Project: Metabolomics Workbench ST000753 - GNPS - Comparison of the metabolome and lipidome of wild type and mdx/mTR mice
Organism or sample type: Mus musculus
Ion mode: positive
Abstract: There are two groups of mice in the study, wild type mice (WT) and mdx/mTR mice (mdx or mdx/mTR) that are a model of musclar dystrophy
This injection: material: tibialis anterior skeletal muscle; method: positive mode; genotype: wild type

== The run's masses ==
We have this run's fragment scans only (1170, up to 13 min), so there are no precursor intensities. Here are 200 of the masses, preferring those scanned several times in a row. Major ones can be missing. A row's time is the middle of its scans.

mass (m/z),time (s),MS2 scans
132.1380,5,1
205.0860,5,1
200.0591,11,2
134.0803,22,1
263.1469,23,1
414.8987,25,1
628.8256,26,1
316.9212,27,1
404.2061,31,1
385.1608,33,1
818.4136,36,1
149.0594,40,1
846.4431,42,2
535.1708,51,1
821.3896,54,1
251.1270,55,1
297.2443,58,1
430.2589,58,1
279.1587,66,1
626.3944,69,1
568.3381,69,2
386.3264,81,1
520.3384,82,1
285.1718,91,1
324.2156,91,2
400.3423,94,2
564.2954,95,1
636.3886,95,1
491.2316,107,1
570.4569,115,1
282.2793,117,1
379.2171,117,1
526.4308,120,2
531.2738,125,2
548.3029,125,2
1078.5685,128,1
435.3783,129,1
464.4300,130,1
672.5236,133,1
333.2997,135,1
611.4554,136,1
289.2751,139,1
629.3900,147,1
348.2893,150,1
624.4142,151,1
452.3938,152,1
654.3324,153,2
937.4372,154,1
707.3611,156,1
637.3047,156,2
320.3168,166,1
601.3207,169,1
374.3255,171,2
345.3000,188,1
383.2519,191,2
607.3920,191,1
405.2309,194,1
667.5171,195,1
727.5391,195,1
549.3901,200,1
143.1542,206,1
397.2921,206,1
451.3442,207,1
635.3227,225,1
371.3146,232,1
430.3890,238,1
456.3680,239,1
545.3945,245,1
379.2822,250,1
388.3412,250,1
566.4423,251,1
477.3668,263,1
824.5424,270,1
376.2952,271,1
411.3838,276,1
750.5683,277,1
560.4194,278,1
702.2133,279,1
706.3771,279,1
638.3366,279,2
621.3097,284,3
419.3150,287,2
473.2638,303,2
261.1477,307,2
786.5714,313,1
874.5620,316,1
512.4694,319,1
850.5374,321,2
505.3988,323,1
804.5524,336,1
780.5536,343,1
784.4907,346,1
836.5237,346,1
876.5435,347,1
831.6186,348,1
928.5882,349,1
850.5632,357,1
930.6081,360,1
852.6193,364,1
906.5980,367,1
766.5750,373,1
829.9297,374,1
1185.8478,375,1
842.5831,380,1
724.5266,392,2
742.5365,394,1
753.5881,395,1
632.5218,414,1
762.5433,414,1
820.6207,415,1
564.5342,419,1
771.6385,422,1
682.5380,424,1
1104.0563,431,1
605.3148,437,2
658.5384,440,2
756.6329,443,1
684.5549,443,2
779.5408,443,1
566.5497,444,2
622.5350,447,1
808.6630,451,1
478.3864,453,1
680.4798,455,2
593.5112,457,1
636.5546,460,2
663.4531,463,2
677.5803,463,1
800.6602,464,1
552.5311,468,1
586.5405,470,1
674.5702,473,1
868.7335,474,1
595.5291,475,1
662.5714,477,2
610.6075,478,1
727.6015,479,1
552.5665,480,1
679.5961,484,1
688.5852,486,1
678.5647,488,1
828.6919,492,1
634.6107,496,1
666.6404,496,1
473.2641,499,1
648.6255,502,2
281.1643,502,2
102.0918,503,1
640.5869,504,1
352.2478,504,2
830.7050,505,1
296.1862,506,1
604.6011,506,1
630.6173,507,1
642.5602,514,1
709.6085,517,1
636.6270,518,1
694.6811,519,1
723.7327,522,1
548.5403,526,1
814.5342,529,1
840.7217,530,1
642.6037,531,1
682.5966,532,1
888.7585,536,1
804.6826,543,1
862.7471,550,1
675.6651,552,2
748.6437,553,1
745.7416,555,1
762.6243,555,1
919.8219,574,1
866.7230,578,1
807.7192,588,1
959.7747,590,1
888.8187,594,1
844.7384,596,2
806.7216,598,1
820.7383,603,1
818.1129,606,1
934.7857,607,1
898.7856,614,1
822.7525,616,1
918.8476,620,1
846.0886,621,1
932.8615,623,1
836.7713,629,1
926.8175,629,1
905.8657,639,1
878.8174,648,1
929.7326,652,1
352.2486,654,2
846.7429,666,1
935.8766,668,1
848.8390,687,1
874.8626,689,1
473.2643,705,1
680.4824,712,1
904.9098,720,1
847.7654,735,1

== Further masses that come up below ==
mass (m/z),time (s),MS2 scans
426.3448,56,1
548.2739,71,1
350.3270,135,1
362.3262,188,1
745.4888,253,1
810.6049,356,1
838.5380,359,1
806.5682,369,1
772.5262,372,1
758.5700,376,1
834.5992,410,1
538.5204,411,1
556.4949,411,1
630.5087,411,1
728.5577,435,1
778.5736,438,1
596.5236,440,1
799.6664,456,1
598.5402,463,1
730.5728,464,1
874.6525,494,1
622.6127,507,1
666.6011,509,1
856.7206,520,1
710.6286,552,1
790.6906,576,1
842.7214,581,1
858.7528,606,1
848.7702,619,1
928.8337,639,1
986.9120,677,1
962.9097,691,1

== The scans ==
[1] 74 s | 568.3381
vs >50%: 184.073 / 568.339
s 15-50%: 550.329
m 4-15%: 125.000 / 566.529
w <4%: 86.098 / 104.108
Lipid: LPC 22:6 (C30H50NO7P, [M+H]+). Double-bond position and branching are not determined.
Fragment ions:
  125.000 C2H6O4P+
  184.073 C5H15NO4P+
  550.329 C30H49NO6P+ loss of H2O
  568.339 C30H51NO7P+ precursor

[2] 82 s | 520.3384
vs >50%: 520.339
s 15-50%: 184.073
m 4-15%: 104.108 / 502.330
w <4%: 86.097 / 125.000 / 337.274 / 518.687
[M+H]+ of LPC 18:2, C26H50NO7P (rule-based lipid annotation).
Fragment ions:
  184.073 C5H15NO4P+
  502.330 C26H49NO6P+ loss of H2O
  520.339 C26H51NO7P+ precursor

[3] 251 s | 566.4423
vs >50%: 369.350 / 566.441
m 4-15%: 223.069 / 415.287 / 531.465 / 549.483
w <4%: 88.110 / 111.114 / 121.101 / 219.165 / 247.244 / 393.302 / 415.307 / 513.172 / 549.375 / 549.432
Tentatively cholesteryl galactoside, CC(C)CCCC(C)C1CCC2C3CC=C4CC(OC5OC(CO)C(O)C(O)C5O)CCC4(C)C3CCC12C or a related isomer (C33H56O6, [M+NH4]+). Likely class: Steroids and steroid derivatives. A better scan would help confirm this.
Fragment ions:
  369.350 C27H45+
  566.441 C33H60NO6+ precursor

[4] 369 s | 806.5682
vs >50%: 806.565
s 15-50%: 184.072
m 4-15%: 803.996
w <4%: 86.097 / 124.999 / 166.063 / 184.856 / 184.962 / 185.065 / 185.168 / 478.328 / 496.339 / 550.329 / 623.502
PC 38:6, C46H80NO8P, [M+H]+; phosphatidylcholine by its class-specific fragments.
Fragment ions:
  86.097 C5H12N+
  124.999 C2H6O4P+
  184.072 C5H15NO4P+
  550.329 C30H49NO6P+
  806.565 C46H81NO8P+ precursor

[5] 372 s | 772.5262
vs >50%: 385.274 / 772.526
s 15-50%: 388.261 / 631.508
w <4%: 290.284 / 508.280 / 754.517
Likely the lipid PE O-40:9 (C45H74NO7P, [M+H]+).
Fragment ions:
  385.274 C25H37O3+
  508.280 C27H43NO6P+
  631.508 C43H67O3+
  754.517 C45H73NO6P+ loss of H2O
  772.526 C45H75NO7P+ precursor

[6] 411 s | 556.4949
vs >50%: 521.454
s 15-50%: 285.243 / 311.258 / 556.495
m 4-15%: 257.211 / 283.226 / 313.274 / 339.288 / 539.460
diacylglycerol; DG 14:0_16:1; C33H62O5; [M+NH4]+. Double-bond positions are not determined.
Fragment ions:
  257.211 C15H29O3+
  283.226 C17H31O3+
  285.243 C17H33O3+
  311.258 C19H35O3+
  313.274 C19H37O3+
  339.288 C21H39O3+
  521.454 C33H61O4+ loss of H2O + NH3
  556.495 C33H66NO5+ precursor

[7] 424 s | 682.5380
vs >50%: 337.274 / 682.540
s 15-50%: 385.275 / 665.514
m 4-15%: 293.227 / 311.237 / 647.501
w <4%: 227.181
Level 3: DG 18:2_22:6 | C43H68O5 | [M+NH4]+.
Fragment ions:
  293.227 C22H29+
  311.237 C22H31O+
  337.274 C21H37O3+
  385.275 C25H37O3+
  647.501 C43H67O4+ loss of H2O + NH3
  665.514 C43H69O5+ loss of NH3
  682.540 C43H72NO5+ precursor

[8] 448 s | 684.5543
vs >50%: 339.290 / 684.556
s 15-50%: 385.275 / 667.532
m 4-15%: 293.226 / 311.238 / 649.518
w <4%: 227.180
[M+NH4]+ of DG 18:1_22:6, C43H70O5 (rule-based lipid annotation). Chain lengths come from the fragments; sn-positions and double-bond positions are open.
Fragment ions:
  293.226 C22H29+
  339.290 C21H39O3+
  385.275 C25H37O3+
  649.518 C43H69O4+ loss of H2O + NH3
  667.532 C43H71O5+ loss of NH3
  684.556 C43H74NO5+ precursor

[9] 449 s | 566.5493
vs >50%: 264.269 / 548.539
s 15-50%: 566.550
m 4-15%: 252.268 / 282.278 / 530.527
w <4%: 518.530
Fragments are those of a ceramide. Mass fits Cer 18:1;O2/18:0, C36H71NO3, as [M+H]+. Double-bond positions are not determined.
Fragment ions:
  252.268 C17H34N+
  264.269 C18H34N+
  282.278 C18H36NO+
  530.527 C36H68NO+ loss of 2 H2O
  548.539 C36H70NO2+ loss of H2O
  566.550 C36H72NO3+ precursor

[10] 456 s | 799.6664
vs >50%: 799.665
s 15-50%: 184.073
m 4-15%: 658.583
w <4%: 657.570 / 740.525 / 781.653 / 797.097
sphingomyelin; SM 41:2;O2; C46H91N2O6P; [M+H]+.
Fragment ions:
  184.073 C5H15NO4P+
  781.653 C46H90N2O5P+ loss of H2O
  799.665 C46H92N2O6P+ precursor

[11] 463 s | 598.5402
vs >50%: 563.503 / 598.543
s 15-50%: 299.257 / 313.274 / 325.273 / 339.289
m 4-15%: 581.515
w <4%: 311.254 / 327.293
DG 33:1, C36H68O5, [M+NH4]+; diacylglycerol by its class-specific fragments. Sum composition; the individual chains are not resolved.
Fragment ions:
  299.257 C18H35O3+
  313.274 C19H37O3+
  325.273 C20H37O3+
  339.289 C21H39O3+
  563.503 C36H67O4+ loss of H2O + NH3
  581.515 C36H69O5+ loss of NH3
  598.543 C36H72NO5+ precursor

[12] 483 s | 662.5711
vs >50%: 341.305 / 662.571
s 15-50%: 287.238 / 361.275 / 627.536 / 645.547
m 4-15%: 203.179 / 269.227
Level 3: DG 18:0_20:4 | C41H72O5 | [M+NH4]+.
Fragment ions:
  203.179 C15H23+
  269.227 C20H29+
  287.238 C20H31O+
  341.305 C21H41O3+
  361.275 C23H37O3+
  627.536 C41H71O4+ loss of H2O + NH3
  645.547 C41H73O5+ loss of NH3
  662.571 C41H76NO5+ precursor

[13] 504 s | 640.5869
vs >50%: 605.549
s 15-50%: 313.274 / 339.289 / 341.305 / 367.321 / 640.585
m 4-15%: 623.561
Level 3: DG 36:1 | C39H74O5 | [M+NH4]+. Sum composition; the individual chains are not resolved.
Fragment ions:
  313.274 C19H37O3+
  339.289 C21H39O3+
  341.305 C21H41O3+
  367.321 C23H43O3+
  605.549 C39H73O4+ loss of H2O + NH3
  623.561 C39H75O5+ loss of NH3
  640.585 C39H78NO5+ precursor

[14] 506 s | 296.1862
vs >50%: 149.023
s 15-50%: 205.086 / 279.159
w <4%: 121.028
Likely Dibutyl phthalate, CCCCOC(=O)c1ccccc1C(=O)OCCCC or a close isomer (C16H22O4, [M+NH4]+). Likely class: Benzene and substituted derivatives.
Fragment ions:
  149.023 C8H5O3+
  279.159 C16H23O4+ loss of NH3
Candidates for C16H22O4 [M+NH4]+, with the chance of each:
  45% Dibutyl phthalate, CCCCOC(=O)c1ccccc1C(=O)OCCCC
  3% Diisobutyl phthalate, CC(C)COC(=O)c1ccccc1C(=O)OCC(C)C
  52% something else

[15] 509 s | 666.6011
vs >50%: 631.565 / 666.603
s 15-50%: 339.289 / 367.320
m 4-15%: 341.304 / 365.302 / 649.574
[M+NH4]+ of DG 18:1_20:1, C41H76O5 (rule-based lipid annotation). Double-bond positions are not determined.
Fragment ions:
  339.289 C21H39O3+
  341.304 C21H41O3+
  367.320 C23H43O3+
  631.565 C41H75O4+ loss of H2O + NH3
  649.574 C41H77O5+ loss of NH3
  666.603 C41H80NO5+ precursor

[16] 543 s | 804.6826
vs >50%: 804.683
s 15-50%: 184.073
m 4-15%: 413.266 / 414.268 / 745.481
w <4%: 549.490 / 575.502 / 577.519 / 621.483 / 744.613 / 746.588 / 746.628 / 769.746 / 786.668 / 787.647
[M+H]+ of PC O-38:0, C46H94NO7P (rule-based lipid annotation). Only the total of carbons and double bonds is known.
Fragment ions:
  184.073 C5H15NO4P+
  621.483 C34H70O7P+
  786.668 C46H93NO6P+ loss of H2O
  804.683 C46H95NO7P+ precursor

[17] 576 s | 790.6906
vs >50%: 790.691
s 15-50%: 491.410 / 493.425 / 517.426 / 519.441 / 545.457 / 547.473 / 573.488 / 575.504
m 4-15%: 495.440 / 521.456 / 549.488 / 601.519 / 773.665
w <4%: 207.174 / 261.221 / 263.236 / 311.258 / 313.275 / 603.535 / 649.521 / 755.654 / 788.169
Level 3: TG 46:3 | C49H88O6 | [M+NH4]+.
Fragment ions:
  263.236 C18H31O+
  311.258 C19H35O3+
  491.410 C31H55O4+
  493.425 C31H57O4+
  495.440 C31H59O4+
  517.426 C33H57O4+
  519.441 C33H59O4+
  521.456 C33H61O4+
  545.457 C35H61O4+
  547.473 C35H63O4+
  549.488 C35H65O4+
  573.488 C37H65O4+
  575.504 C37H67O4+
  601.519 C39H69O4+
  603.535 C39H71O4+
  755.654 C49H87O5+ loss of H2O + NH3
  773.665 C49H89O6+ loss of NH3
  790.691 C49H92NO6+ precursor

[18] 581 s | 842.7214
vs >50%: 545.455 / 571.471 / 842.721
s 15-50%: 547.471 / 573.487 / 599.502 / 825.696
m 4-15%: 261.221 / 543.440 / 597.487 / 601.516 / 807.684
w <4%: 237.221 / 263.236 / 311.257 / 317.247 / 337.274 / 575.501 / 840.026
[M+NH4]+ of TG 50:5, C53H92O6 (rule-based lipid annotation). Sum composition; the individual chains are not resolved.
Fragment ions:
  261.221 C18H29O+
  543.440 C35H59O4+
  545.455 C35H61O4+
  547.471 C35H63O4+
  571.471 C37H63O4+
  573.487 C37H65O4+
  597.487 C39H65O4+
  599.502 C39H67O4+
  601.516 C39H69O4+
  807.684 C53H91O5+ loss of H2O + NH3
  825.696 C53H93O6+ loss of NH3
  842.721 C53H96NO6+ precursor

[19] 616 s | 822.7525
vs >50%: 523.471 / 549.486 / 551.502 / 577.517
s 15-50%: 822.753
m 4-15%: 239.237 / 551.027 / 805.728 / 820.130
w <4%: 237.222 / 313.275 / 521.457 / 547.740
triacylglycerol; TG 48:1; C51H96O6; [M+NH4]+. Sum composition; the individual chains are not resolved.
Fragment ions:
  239.237 C16H31O+
  523.471 C33H63O4+
  549.486 C35H65O4+
  551.502 C35H67O4+
  577.517 C37H69O4+
  805.728 C51H97O6+ loss of NH3
  822.753 C51H100NO6+ precursor

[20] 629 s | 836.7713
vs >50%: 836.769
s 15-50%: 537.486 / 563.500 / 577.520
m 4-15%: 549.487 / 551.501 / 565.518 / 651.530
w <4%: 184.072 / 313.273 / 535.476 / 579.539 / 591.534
[M+NH4]+ of TG 49:1, C52H98O6 (rule-based lipid annotation).
Fragment ions:
  537.486 C34H65O4+
  549.487 C35H65O4+
  551.501 C35H67O4+
  563.500 C36H67O4+
  565.518 C36H69O4+
  577.520 C37H69O4+
  591.534 C38H71O4+
  836.769 C52H102NO6+ precursor

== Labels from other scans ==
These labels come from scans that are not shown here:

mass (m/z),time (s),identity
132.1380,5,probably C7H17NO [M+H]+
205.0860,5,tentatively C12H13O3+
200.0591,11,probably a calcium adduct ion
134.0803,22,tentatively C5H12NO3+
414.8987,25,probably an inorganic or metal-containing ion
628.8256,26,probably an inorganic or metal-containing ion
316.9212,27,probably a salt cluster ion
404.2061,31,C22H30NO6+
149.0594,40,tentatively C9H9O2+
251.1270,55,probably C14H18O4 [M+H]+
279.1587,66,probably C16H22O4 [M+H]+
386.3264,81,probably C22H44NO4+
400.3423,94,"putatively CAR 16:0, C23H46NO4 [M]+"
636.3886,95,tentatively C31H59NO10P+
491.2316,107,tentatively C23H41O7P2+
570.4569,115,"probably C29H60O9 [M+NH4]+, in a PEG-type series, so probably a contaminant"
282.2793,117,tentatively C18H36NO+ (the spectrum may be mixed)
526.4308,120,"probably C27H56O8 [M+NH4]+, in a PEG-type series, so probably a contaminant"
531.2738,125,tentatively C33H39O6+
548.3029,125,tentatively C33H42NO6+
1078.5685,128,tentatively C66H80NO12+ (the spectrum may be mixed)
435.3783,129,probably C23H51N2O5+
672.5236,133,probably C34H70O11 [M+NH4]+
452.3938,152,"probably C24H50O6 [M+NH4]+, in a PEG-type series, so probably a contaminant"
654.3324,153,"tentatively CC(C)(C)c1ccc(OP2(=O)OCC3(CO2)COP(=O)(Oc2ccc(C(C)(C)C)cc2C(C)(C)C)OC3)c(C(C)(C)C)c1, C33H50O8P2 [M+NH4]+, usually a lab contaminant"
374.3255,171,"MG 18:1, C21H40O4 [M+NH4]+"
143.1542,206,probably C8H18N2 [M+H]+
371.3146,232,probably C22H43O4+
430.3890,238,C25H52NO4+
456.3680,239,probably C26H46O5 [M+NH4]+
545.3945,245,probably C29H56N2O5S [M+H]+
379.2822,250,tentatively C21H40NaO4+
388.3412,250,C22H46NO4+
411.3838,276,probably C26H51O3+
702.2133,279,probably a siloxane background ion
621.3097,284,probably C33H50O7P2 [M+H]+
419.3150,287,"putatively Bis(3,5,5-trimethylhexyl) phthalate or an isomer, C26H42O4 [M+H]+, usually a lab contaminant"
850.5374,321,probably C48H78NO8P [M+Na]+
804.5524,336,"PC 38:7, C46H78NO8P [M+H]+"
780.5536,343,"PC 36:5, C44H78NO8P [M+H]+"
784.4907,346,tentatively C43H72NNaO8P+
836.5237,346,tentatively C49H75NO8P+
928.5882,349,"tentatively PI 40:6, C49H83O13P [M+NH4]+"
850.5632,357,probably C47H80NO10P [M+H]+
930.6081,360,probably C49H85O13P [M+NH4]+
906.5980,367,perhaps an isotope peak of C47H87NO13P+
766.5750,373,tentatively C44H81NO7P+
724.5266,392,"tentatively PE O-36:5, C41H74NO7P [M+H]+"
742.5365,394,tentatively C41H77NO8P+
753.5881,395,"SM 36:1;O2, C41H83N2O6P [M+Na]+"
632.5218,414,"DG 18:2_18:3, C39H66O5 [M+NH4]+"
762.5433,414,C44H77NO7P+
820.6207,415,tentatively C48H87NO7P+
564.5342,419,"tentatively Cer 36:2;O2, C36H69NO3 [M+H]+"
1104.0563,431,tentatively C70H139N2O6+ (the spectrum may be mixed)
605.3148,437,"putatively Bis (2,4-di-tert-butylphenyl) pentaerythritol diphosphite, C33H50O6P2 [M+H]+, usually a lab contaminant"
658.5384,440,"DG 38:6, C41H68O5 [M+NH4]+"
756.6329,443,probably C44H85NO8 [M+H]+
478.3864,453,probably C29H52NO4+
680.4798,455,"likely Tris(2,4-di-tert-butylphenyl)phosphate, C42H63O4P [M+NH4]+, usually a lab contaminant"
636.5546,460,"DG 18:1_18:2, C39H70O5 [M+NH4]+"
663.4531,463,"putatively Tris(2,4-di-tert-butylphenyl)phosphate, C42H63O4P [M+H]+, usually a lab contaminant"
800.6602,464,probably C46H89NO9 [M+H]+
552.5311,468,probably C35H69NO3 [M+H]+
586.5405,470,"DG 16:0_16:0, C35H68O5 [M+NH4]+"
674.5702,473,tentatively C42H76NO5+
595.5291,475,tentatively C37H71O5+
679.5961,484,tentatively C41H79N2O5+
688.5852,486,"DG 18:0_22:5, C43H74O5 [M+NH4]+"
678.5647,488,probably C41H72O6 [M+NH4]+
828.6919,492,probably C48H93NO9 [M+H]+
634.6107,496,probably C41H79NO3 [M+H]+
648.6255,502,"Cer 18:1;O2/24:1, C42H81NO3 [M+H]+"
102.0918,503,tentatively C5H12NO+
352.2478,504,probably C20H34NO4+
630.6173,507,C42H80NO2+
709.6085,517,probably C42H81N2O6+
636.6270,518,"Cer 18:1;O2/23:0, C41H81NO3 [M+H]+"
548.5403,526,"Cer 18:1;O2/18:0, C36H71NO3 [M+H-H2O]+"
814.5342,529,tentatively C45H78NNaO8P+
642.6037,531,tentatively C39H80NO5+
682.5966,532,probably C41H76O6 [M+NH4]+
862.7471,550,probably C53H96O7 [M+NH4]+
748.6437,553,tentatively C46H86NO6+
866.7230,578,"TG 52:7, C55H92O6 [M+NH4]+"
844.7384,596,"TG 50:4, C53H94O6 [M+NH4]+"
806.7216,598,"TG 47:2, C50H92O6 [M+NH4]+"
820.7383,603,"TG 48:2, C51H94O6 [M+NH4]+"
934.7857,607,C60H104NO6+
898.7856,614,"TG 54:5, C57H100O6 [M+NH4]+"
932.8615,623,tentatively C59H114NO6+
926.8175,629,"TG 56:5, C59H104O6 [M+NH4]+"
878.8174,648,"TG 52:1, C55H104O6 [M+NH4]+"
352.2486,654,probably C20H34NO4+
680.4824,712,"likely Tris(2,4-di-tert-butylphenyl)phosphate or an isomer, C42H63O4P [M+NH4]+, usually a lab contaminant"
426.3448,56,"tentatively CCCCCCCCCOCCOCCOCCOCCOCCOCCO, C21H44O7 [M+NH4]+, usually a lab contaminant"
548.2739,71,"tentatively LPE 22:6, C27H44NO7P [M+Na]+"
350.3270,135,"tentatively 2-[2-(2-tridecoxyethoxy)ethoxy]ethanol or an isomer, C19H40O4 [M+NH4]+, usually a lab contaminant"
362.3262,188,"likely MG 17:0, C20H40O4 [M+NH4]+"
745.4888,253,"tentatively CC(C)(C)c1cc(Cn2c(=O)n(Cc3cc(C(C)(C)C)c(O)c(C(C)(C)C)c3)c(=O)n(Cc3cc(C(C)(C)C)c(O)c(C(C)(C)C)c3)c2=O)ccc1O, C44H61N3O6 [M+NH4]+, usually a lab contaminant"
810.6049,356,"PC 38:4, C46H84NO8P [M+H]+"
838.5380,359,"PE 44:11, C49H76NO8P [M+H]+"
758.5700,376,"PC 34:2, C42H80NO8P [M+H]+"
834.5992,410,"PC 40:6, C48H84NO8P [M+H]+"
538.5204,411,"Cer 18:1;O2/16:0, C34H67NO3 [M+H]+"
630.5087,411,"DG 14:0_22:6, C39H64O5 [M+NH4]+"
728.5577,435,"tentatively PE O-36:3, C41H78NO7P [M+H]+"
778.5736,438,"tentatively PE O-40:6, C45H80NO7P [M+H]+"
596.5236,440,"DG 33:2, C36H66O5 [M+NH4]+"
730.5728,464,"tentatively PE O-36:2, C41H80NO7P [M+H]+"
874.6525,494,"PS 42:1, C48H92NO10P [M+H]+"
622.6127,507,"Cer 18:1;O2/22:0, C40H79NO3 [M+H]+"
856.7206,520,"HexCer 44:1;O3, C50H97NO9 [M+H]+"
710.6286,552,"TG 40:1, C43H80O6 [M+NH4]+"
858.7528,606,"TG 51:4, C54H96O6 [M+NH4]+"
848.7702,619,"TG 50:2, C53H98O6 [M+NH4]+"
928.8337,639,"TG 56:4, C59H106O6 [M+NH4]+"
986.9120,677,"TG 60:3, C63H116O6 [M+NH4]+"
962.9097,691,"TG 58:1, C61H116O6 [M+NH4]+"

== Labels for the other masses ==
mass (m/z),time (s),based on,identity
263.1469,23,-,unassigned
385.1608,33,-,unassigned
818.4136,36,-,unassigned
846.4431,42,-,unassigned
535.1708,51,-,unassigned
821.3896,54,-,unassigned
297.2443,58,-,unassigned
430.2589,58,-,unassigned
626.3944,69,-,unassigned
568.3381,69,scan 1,"LPC 22:6, C30H50NO7P [M+H]+"
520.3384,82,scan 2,"LPC 18:2, C26H50NO7P [M+H]+"
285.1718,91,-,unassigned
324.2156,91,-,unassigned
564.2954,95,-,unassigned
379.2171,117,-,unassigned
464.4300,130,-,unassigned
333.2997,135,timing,"probably [M+H]+ of the molecule that gives 350.3270 (tentatively 2-[2-(2-tridecoxyethoxy)ethoxy]ethanol or an isomer), usually a lab contaminant"
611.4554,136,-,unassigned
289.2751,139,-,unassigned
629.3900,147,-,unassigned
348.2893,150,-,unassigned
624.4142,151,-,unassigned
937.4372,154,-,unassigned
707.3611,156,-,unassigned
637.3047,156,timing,"probably [M+H]+ of the molecule that gives 654.3324 (C33H50O8P2), usually a lab contaminant"
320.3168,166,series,"probably an ethoxylated polymer, in a series with steps of C2H4O"
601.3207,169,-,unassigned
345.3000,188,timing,probably [M+H]+ of the molecule that gives 362.3262 (likely MG 17:0)
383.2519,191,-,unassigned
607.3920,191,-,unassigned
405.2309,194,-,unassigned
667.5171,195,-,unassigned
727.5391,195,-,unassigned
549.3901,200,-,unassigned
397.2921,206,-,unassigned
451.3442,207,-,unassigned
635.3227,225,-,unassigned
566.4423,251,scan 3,"tentatively cholesteryl galactoside or an isomer, C33H56O6 [M+NH4]+"
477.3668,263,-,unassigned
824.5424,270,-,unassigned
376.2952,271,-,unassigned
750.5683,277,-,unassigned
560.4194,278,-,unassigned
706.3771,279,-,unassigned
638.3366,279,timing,probably [M+NH4]+ of the molecule that gives 621.3097 (C33H50O7P2)
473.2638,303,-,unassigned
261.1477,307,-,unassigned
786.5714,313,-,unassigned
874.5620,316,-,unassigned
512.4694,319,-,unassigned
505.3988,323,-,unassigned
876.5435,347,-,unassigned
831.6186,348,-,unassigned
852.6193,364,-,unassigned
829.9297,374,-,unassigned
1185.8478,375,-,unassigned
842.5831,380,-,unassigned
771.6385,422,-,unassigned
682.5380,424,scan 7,"DG 18:2_22:6, C43H68O5 [M+NH4]+"
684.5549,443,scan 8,"DG 18:1_22:6, C43H70O5 [M+NH4]+"
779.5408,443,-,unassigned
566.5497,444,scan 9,"Cer 18:1;O2/18:0, C36H71NO3 [M+H]+"
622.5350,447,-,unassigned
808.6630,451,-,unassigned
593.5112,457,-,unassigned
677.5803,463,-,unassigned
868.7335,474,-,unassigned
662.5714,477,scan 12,"DG 18:0_20:4, C41H72O5 [M+NH4]+"
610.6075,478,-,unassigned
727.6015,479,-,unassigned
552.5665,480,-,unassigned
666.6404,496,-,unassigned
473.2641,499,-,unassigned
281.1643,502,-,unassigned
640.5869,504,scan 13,"DG 36:1, C39H74O5 [M+NH4]+"
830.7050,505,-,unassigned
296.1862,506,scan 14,"likely Dibutyl phthalate or an isomer, C16H22O4 [M+NH4]+, usually a lab contaminant"
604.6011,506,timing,probably [M+H-H2O]+ of the molecule that gives 622.6127 (Cer 18:1;O2/22:0)
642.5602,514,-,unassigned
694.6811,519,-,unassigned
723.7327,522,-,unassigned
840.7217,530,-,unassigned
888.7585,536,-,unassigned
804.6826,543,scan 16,"PC O-38:0, C46H94NO7P [M+H]+"
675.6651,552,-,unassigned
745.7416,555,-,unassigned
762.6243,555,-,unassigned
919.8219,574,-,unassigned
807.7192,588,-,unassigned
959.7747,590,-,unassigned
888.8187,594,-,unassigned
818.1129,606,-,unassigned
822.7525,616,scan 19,"TG 48:1, C51H96O6 [M+NH4]+"
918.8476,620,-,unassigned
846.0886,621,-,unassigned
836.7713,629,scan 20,"TG 49:1, C52H98O6 [M+NH4]+"
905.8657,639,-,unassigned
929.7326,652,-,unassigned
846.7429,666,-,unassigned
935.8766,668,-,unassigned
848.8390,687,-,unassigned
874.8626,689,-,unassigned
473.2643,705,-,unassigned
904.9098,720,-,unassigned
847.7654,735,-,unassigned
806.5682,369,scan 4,"PC 38:6, C46H80NO8P [M+H]+"
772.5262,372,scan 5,"likely PE O-40:9, C45H74NO7P [M+H]+"
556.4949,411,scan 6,"DG 14:0_16:1, C33H62O5 [M+NH4]+"
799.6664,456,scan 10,"SM 41:2;O2, C46H91N2O6P [M+H]+"
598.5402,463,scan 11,"DG 33:1, C36H68O5 [M+NH4]+"
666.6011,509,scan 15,"DG 18:1_20:1, C41H76O5 [M+NH4]+"
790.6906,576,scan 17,"TG 46:3, C49H88O6 [M+NH4]+"
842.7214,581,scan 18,"TG 50:5, C53H92O6 [M+NH4]+"

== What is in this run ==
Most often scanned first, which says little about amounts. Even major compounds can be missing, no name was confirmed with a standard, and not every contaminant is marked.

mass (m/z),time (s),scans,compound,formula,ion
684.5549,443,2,DG 18:1_22:6,C43H70O5,[M+NH4]+
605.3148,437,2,"putatively Bis (2,4-di-tert-butylphenyl) pentaerythritol diphosphite, usually a lab contaminant",C33H50O6P2,[M+H]+
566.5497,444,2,Cer 18:1;O2/18:0,C36H71NO3,[M+H]+
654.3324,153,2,"tentatively CC(C)(C)c1ccc(OP2(=O)OCC3(CO2)COP(=O)(Oc2ccc(C(C)(C)C)cc2C(C)(C)C)OC3)c(C(C)(C)C)c1, usually a lab contaminant",C33H50O8P2,[M+NH4]+
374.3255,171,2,MG 18:1,C21H40O4,[M+NH4]+
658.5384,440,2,DG 38:6,C41H68O5,[M+NH4]+
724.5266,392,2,tentatively PE O-36:5,C41H74NO7P,[M+H]+
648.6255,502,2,Cer 18:1;O2/24:1,C42H81NO3,[M+H]+
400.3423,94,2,putatively CAR 16:0,C23H46NO4,[M]+
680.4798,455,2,"likely Tris(2,4-di-tert-butylphenyl)phosphate, usually a lab contaminant",C42H63O4P,[M+NH4]+
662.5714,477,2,DG 18:0_20:4,C41H72O5,[M+NH4]+
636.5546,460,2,DG 18:1_18:2,C39H70O5,[M+NH4]+
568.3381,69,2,LPC 22:6,C30H50NO7P,[M+H]+
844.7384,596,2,TG 50:4,C53H94O6,[M+NH4]+
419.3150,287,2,"putatively Bis(3,5,5-trimethylhexyl) phthalate or an isomer, usually a lab contaminant",C26H42O4,[M+H]+
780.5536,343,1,PC 36:5,C44H78NO8P,[M+H]+
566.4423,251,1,tentatively cholesteryl galactoside or an isomer,C33H56O6,[M+NH4]+
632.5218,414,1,DG 18:2_18:3,C39H66O5,[M+NH4]+
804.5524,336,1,PC 38:7,C46H78NO8P,[M+H]+
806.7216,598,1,TG 47:2,C50H92O6,[M+NH4]+
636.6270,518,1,Cer 18:1;O2/23:0,C41H81NO3,[M+H]+
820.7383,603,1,TG 48:2,C51H94O6,[M+NH4]+
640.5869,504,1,DG 36:1,C39H74O5,[M+NH4]+
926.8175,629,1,TG 56:5,C59H104O6,[M+NH4]+
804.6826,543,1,PC O-38:0,C46H94NO7P,[M+H]+
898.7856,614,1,TG 54:5,C57H100O6,[M+NH4]+
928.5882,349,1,tentatively PI 40:6,C49H83O13P,[M+NH4]+
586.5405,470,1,DG 16:0_16:0,C35H68O5,[M+NH4]+
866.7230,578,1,TG 52:7,C55H92O6,[M+NH4]+
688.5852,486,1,DG 18:0_22:5,C43H74O5,[M+NH4]+
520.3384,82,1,LPC 18:2,C26H50NO7P,[M+H]+
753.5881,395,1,SM 36:1;O2,C41H83N2O6P,[M+Na]+
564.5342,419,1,tentatively Cer 36:2;O2,C36H69NO3,[M+H]+
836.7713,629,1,TG 49:1,C52H98O6,[M+NH4]+
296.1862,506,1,"likely Dibutyl phthalate or an isomer, usually a lab contaminant",C16H22O4,[M+NH4]+
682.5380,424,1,DG 18:2_22:6,C43H68O5,[M+NH4]+
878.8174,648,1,TG 52:1,C55H104O6,[M+NH4]+
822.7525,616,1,TG 48:1,C51H96O6,[M+NH4]+
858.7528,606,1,TG 51:4,C54H96O6,[M+NH4]+
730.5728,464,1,tentatively PE O-36:2,C41H80NO7P,[M+H]+
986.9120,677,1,TG 60:3,C63H116O6,[M+NH4]+
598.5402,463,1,DG 33:1,C36H68O5,[M+NH4]+
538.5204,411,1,Cer 18:1;O2/16:0,C34H67NO3,[M+H]+
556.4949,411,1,DG 14:0_16:1,C33H62O5,[M+NH4]+
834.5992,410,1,PC 40:6,C48H84NO8P,[M+H]+
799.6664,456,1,SM 41:2;O2,C46H91N2O6P,[M+H]+
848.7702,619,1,TG 50:2,C53H98O6,[M+NH4]+
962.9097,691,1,TG 58:1,C61H116O6,[M+NH4]+
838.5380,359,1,PE 44:11,C49H76NO8P,[M+H]+
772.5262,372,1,likely PE O-40:9,C45H74NO7P,[M+H]+
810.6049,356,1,PC 38:4,C46H84NO8P,[M+H]+
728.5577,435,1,tentatively PE O-36:3,C41H78NO7P,[M+H]+
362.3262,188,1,likely MG 17:0,C20H40O4,[M+NH4]+
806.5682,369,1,PC 38:6,C46H80NO8P,[M+H]+
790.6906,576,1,TG 46:3,C49H88O6,[M+NH4]+
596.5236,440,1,DG 33:2,C36H66O5,[M+NH4]+
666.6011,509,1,DG 18:1_20:1,C41H76O5,[M+NH4]+
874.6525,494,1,PS 42:1,C48H92NO10P,[M+H]+
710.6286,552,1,TG 40:1,C43H80O6,[M+NH4]+
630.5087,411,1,DG 14:0_22:6,C39H64O5,[M+NH4]+
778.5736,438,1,tentatively PE O-40:6,C45H80NO7P,[M+H]+
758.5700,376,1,PC 34:2,C42H80NO8P,[M+H]+
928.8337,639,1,TG 56:4,C59H106O6,[M+NH4]+
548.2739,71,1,tentatively LPE 22:6,C27H44NO7P,[M+Na]+
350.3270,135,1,"tentatively 2-[2-(2-tridecoxyethoxy)ethoxy]ethanol or an isomer, usually a lab contaminant",C19H40O4,[M+NH4]+
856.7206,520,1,HexCer 44:1;O3,C50H97NO9,[M+H]+
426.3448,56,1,"tentatively CCCCCCCCCOCCOCCOCCOCCOCCOCCO, usually a lab contaminant",C21H44O7,[M+NH4]+
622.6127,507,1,Cer 18:1;O2/22:0,C40H79NO3,[M+H]+
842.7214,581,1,TG 50:5,C53H92O6,[M+NH4]+
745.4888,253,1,"tentatively CC(C)(C)c1cc(Cn2c(=O)n(Cc3cc(C(C)(C)C)c(O)c(C(C)(C)C)c3)c(=O)n(Cc3cc(C(C)(C)C)c(O)c(C(C)(C)C)c3)c2=O)ccc1O, usually a lab contaminant",C44H61N3O6,[M+NH4]+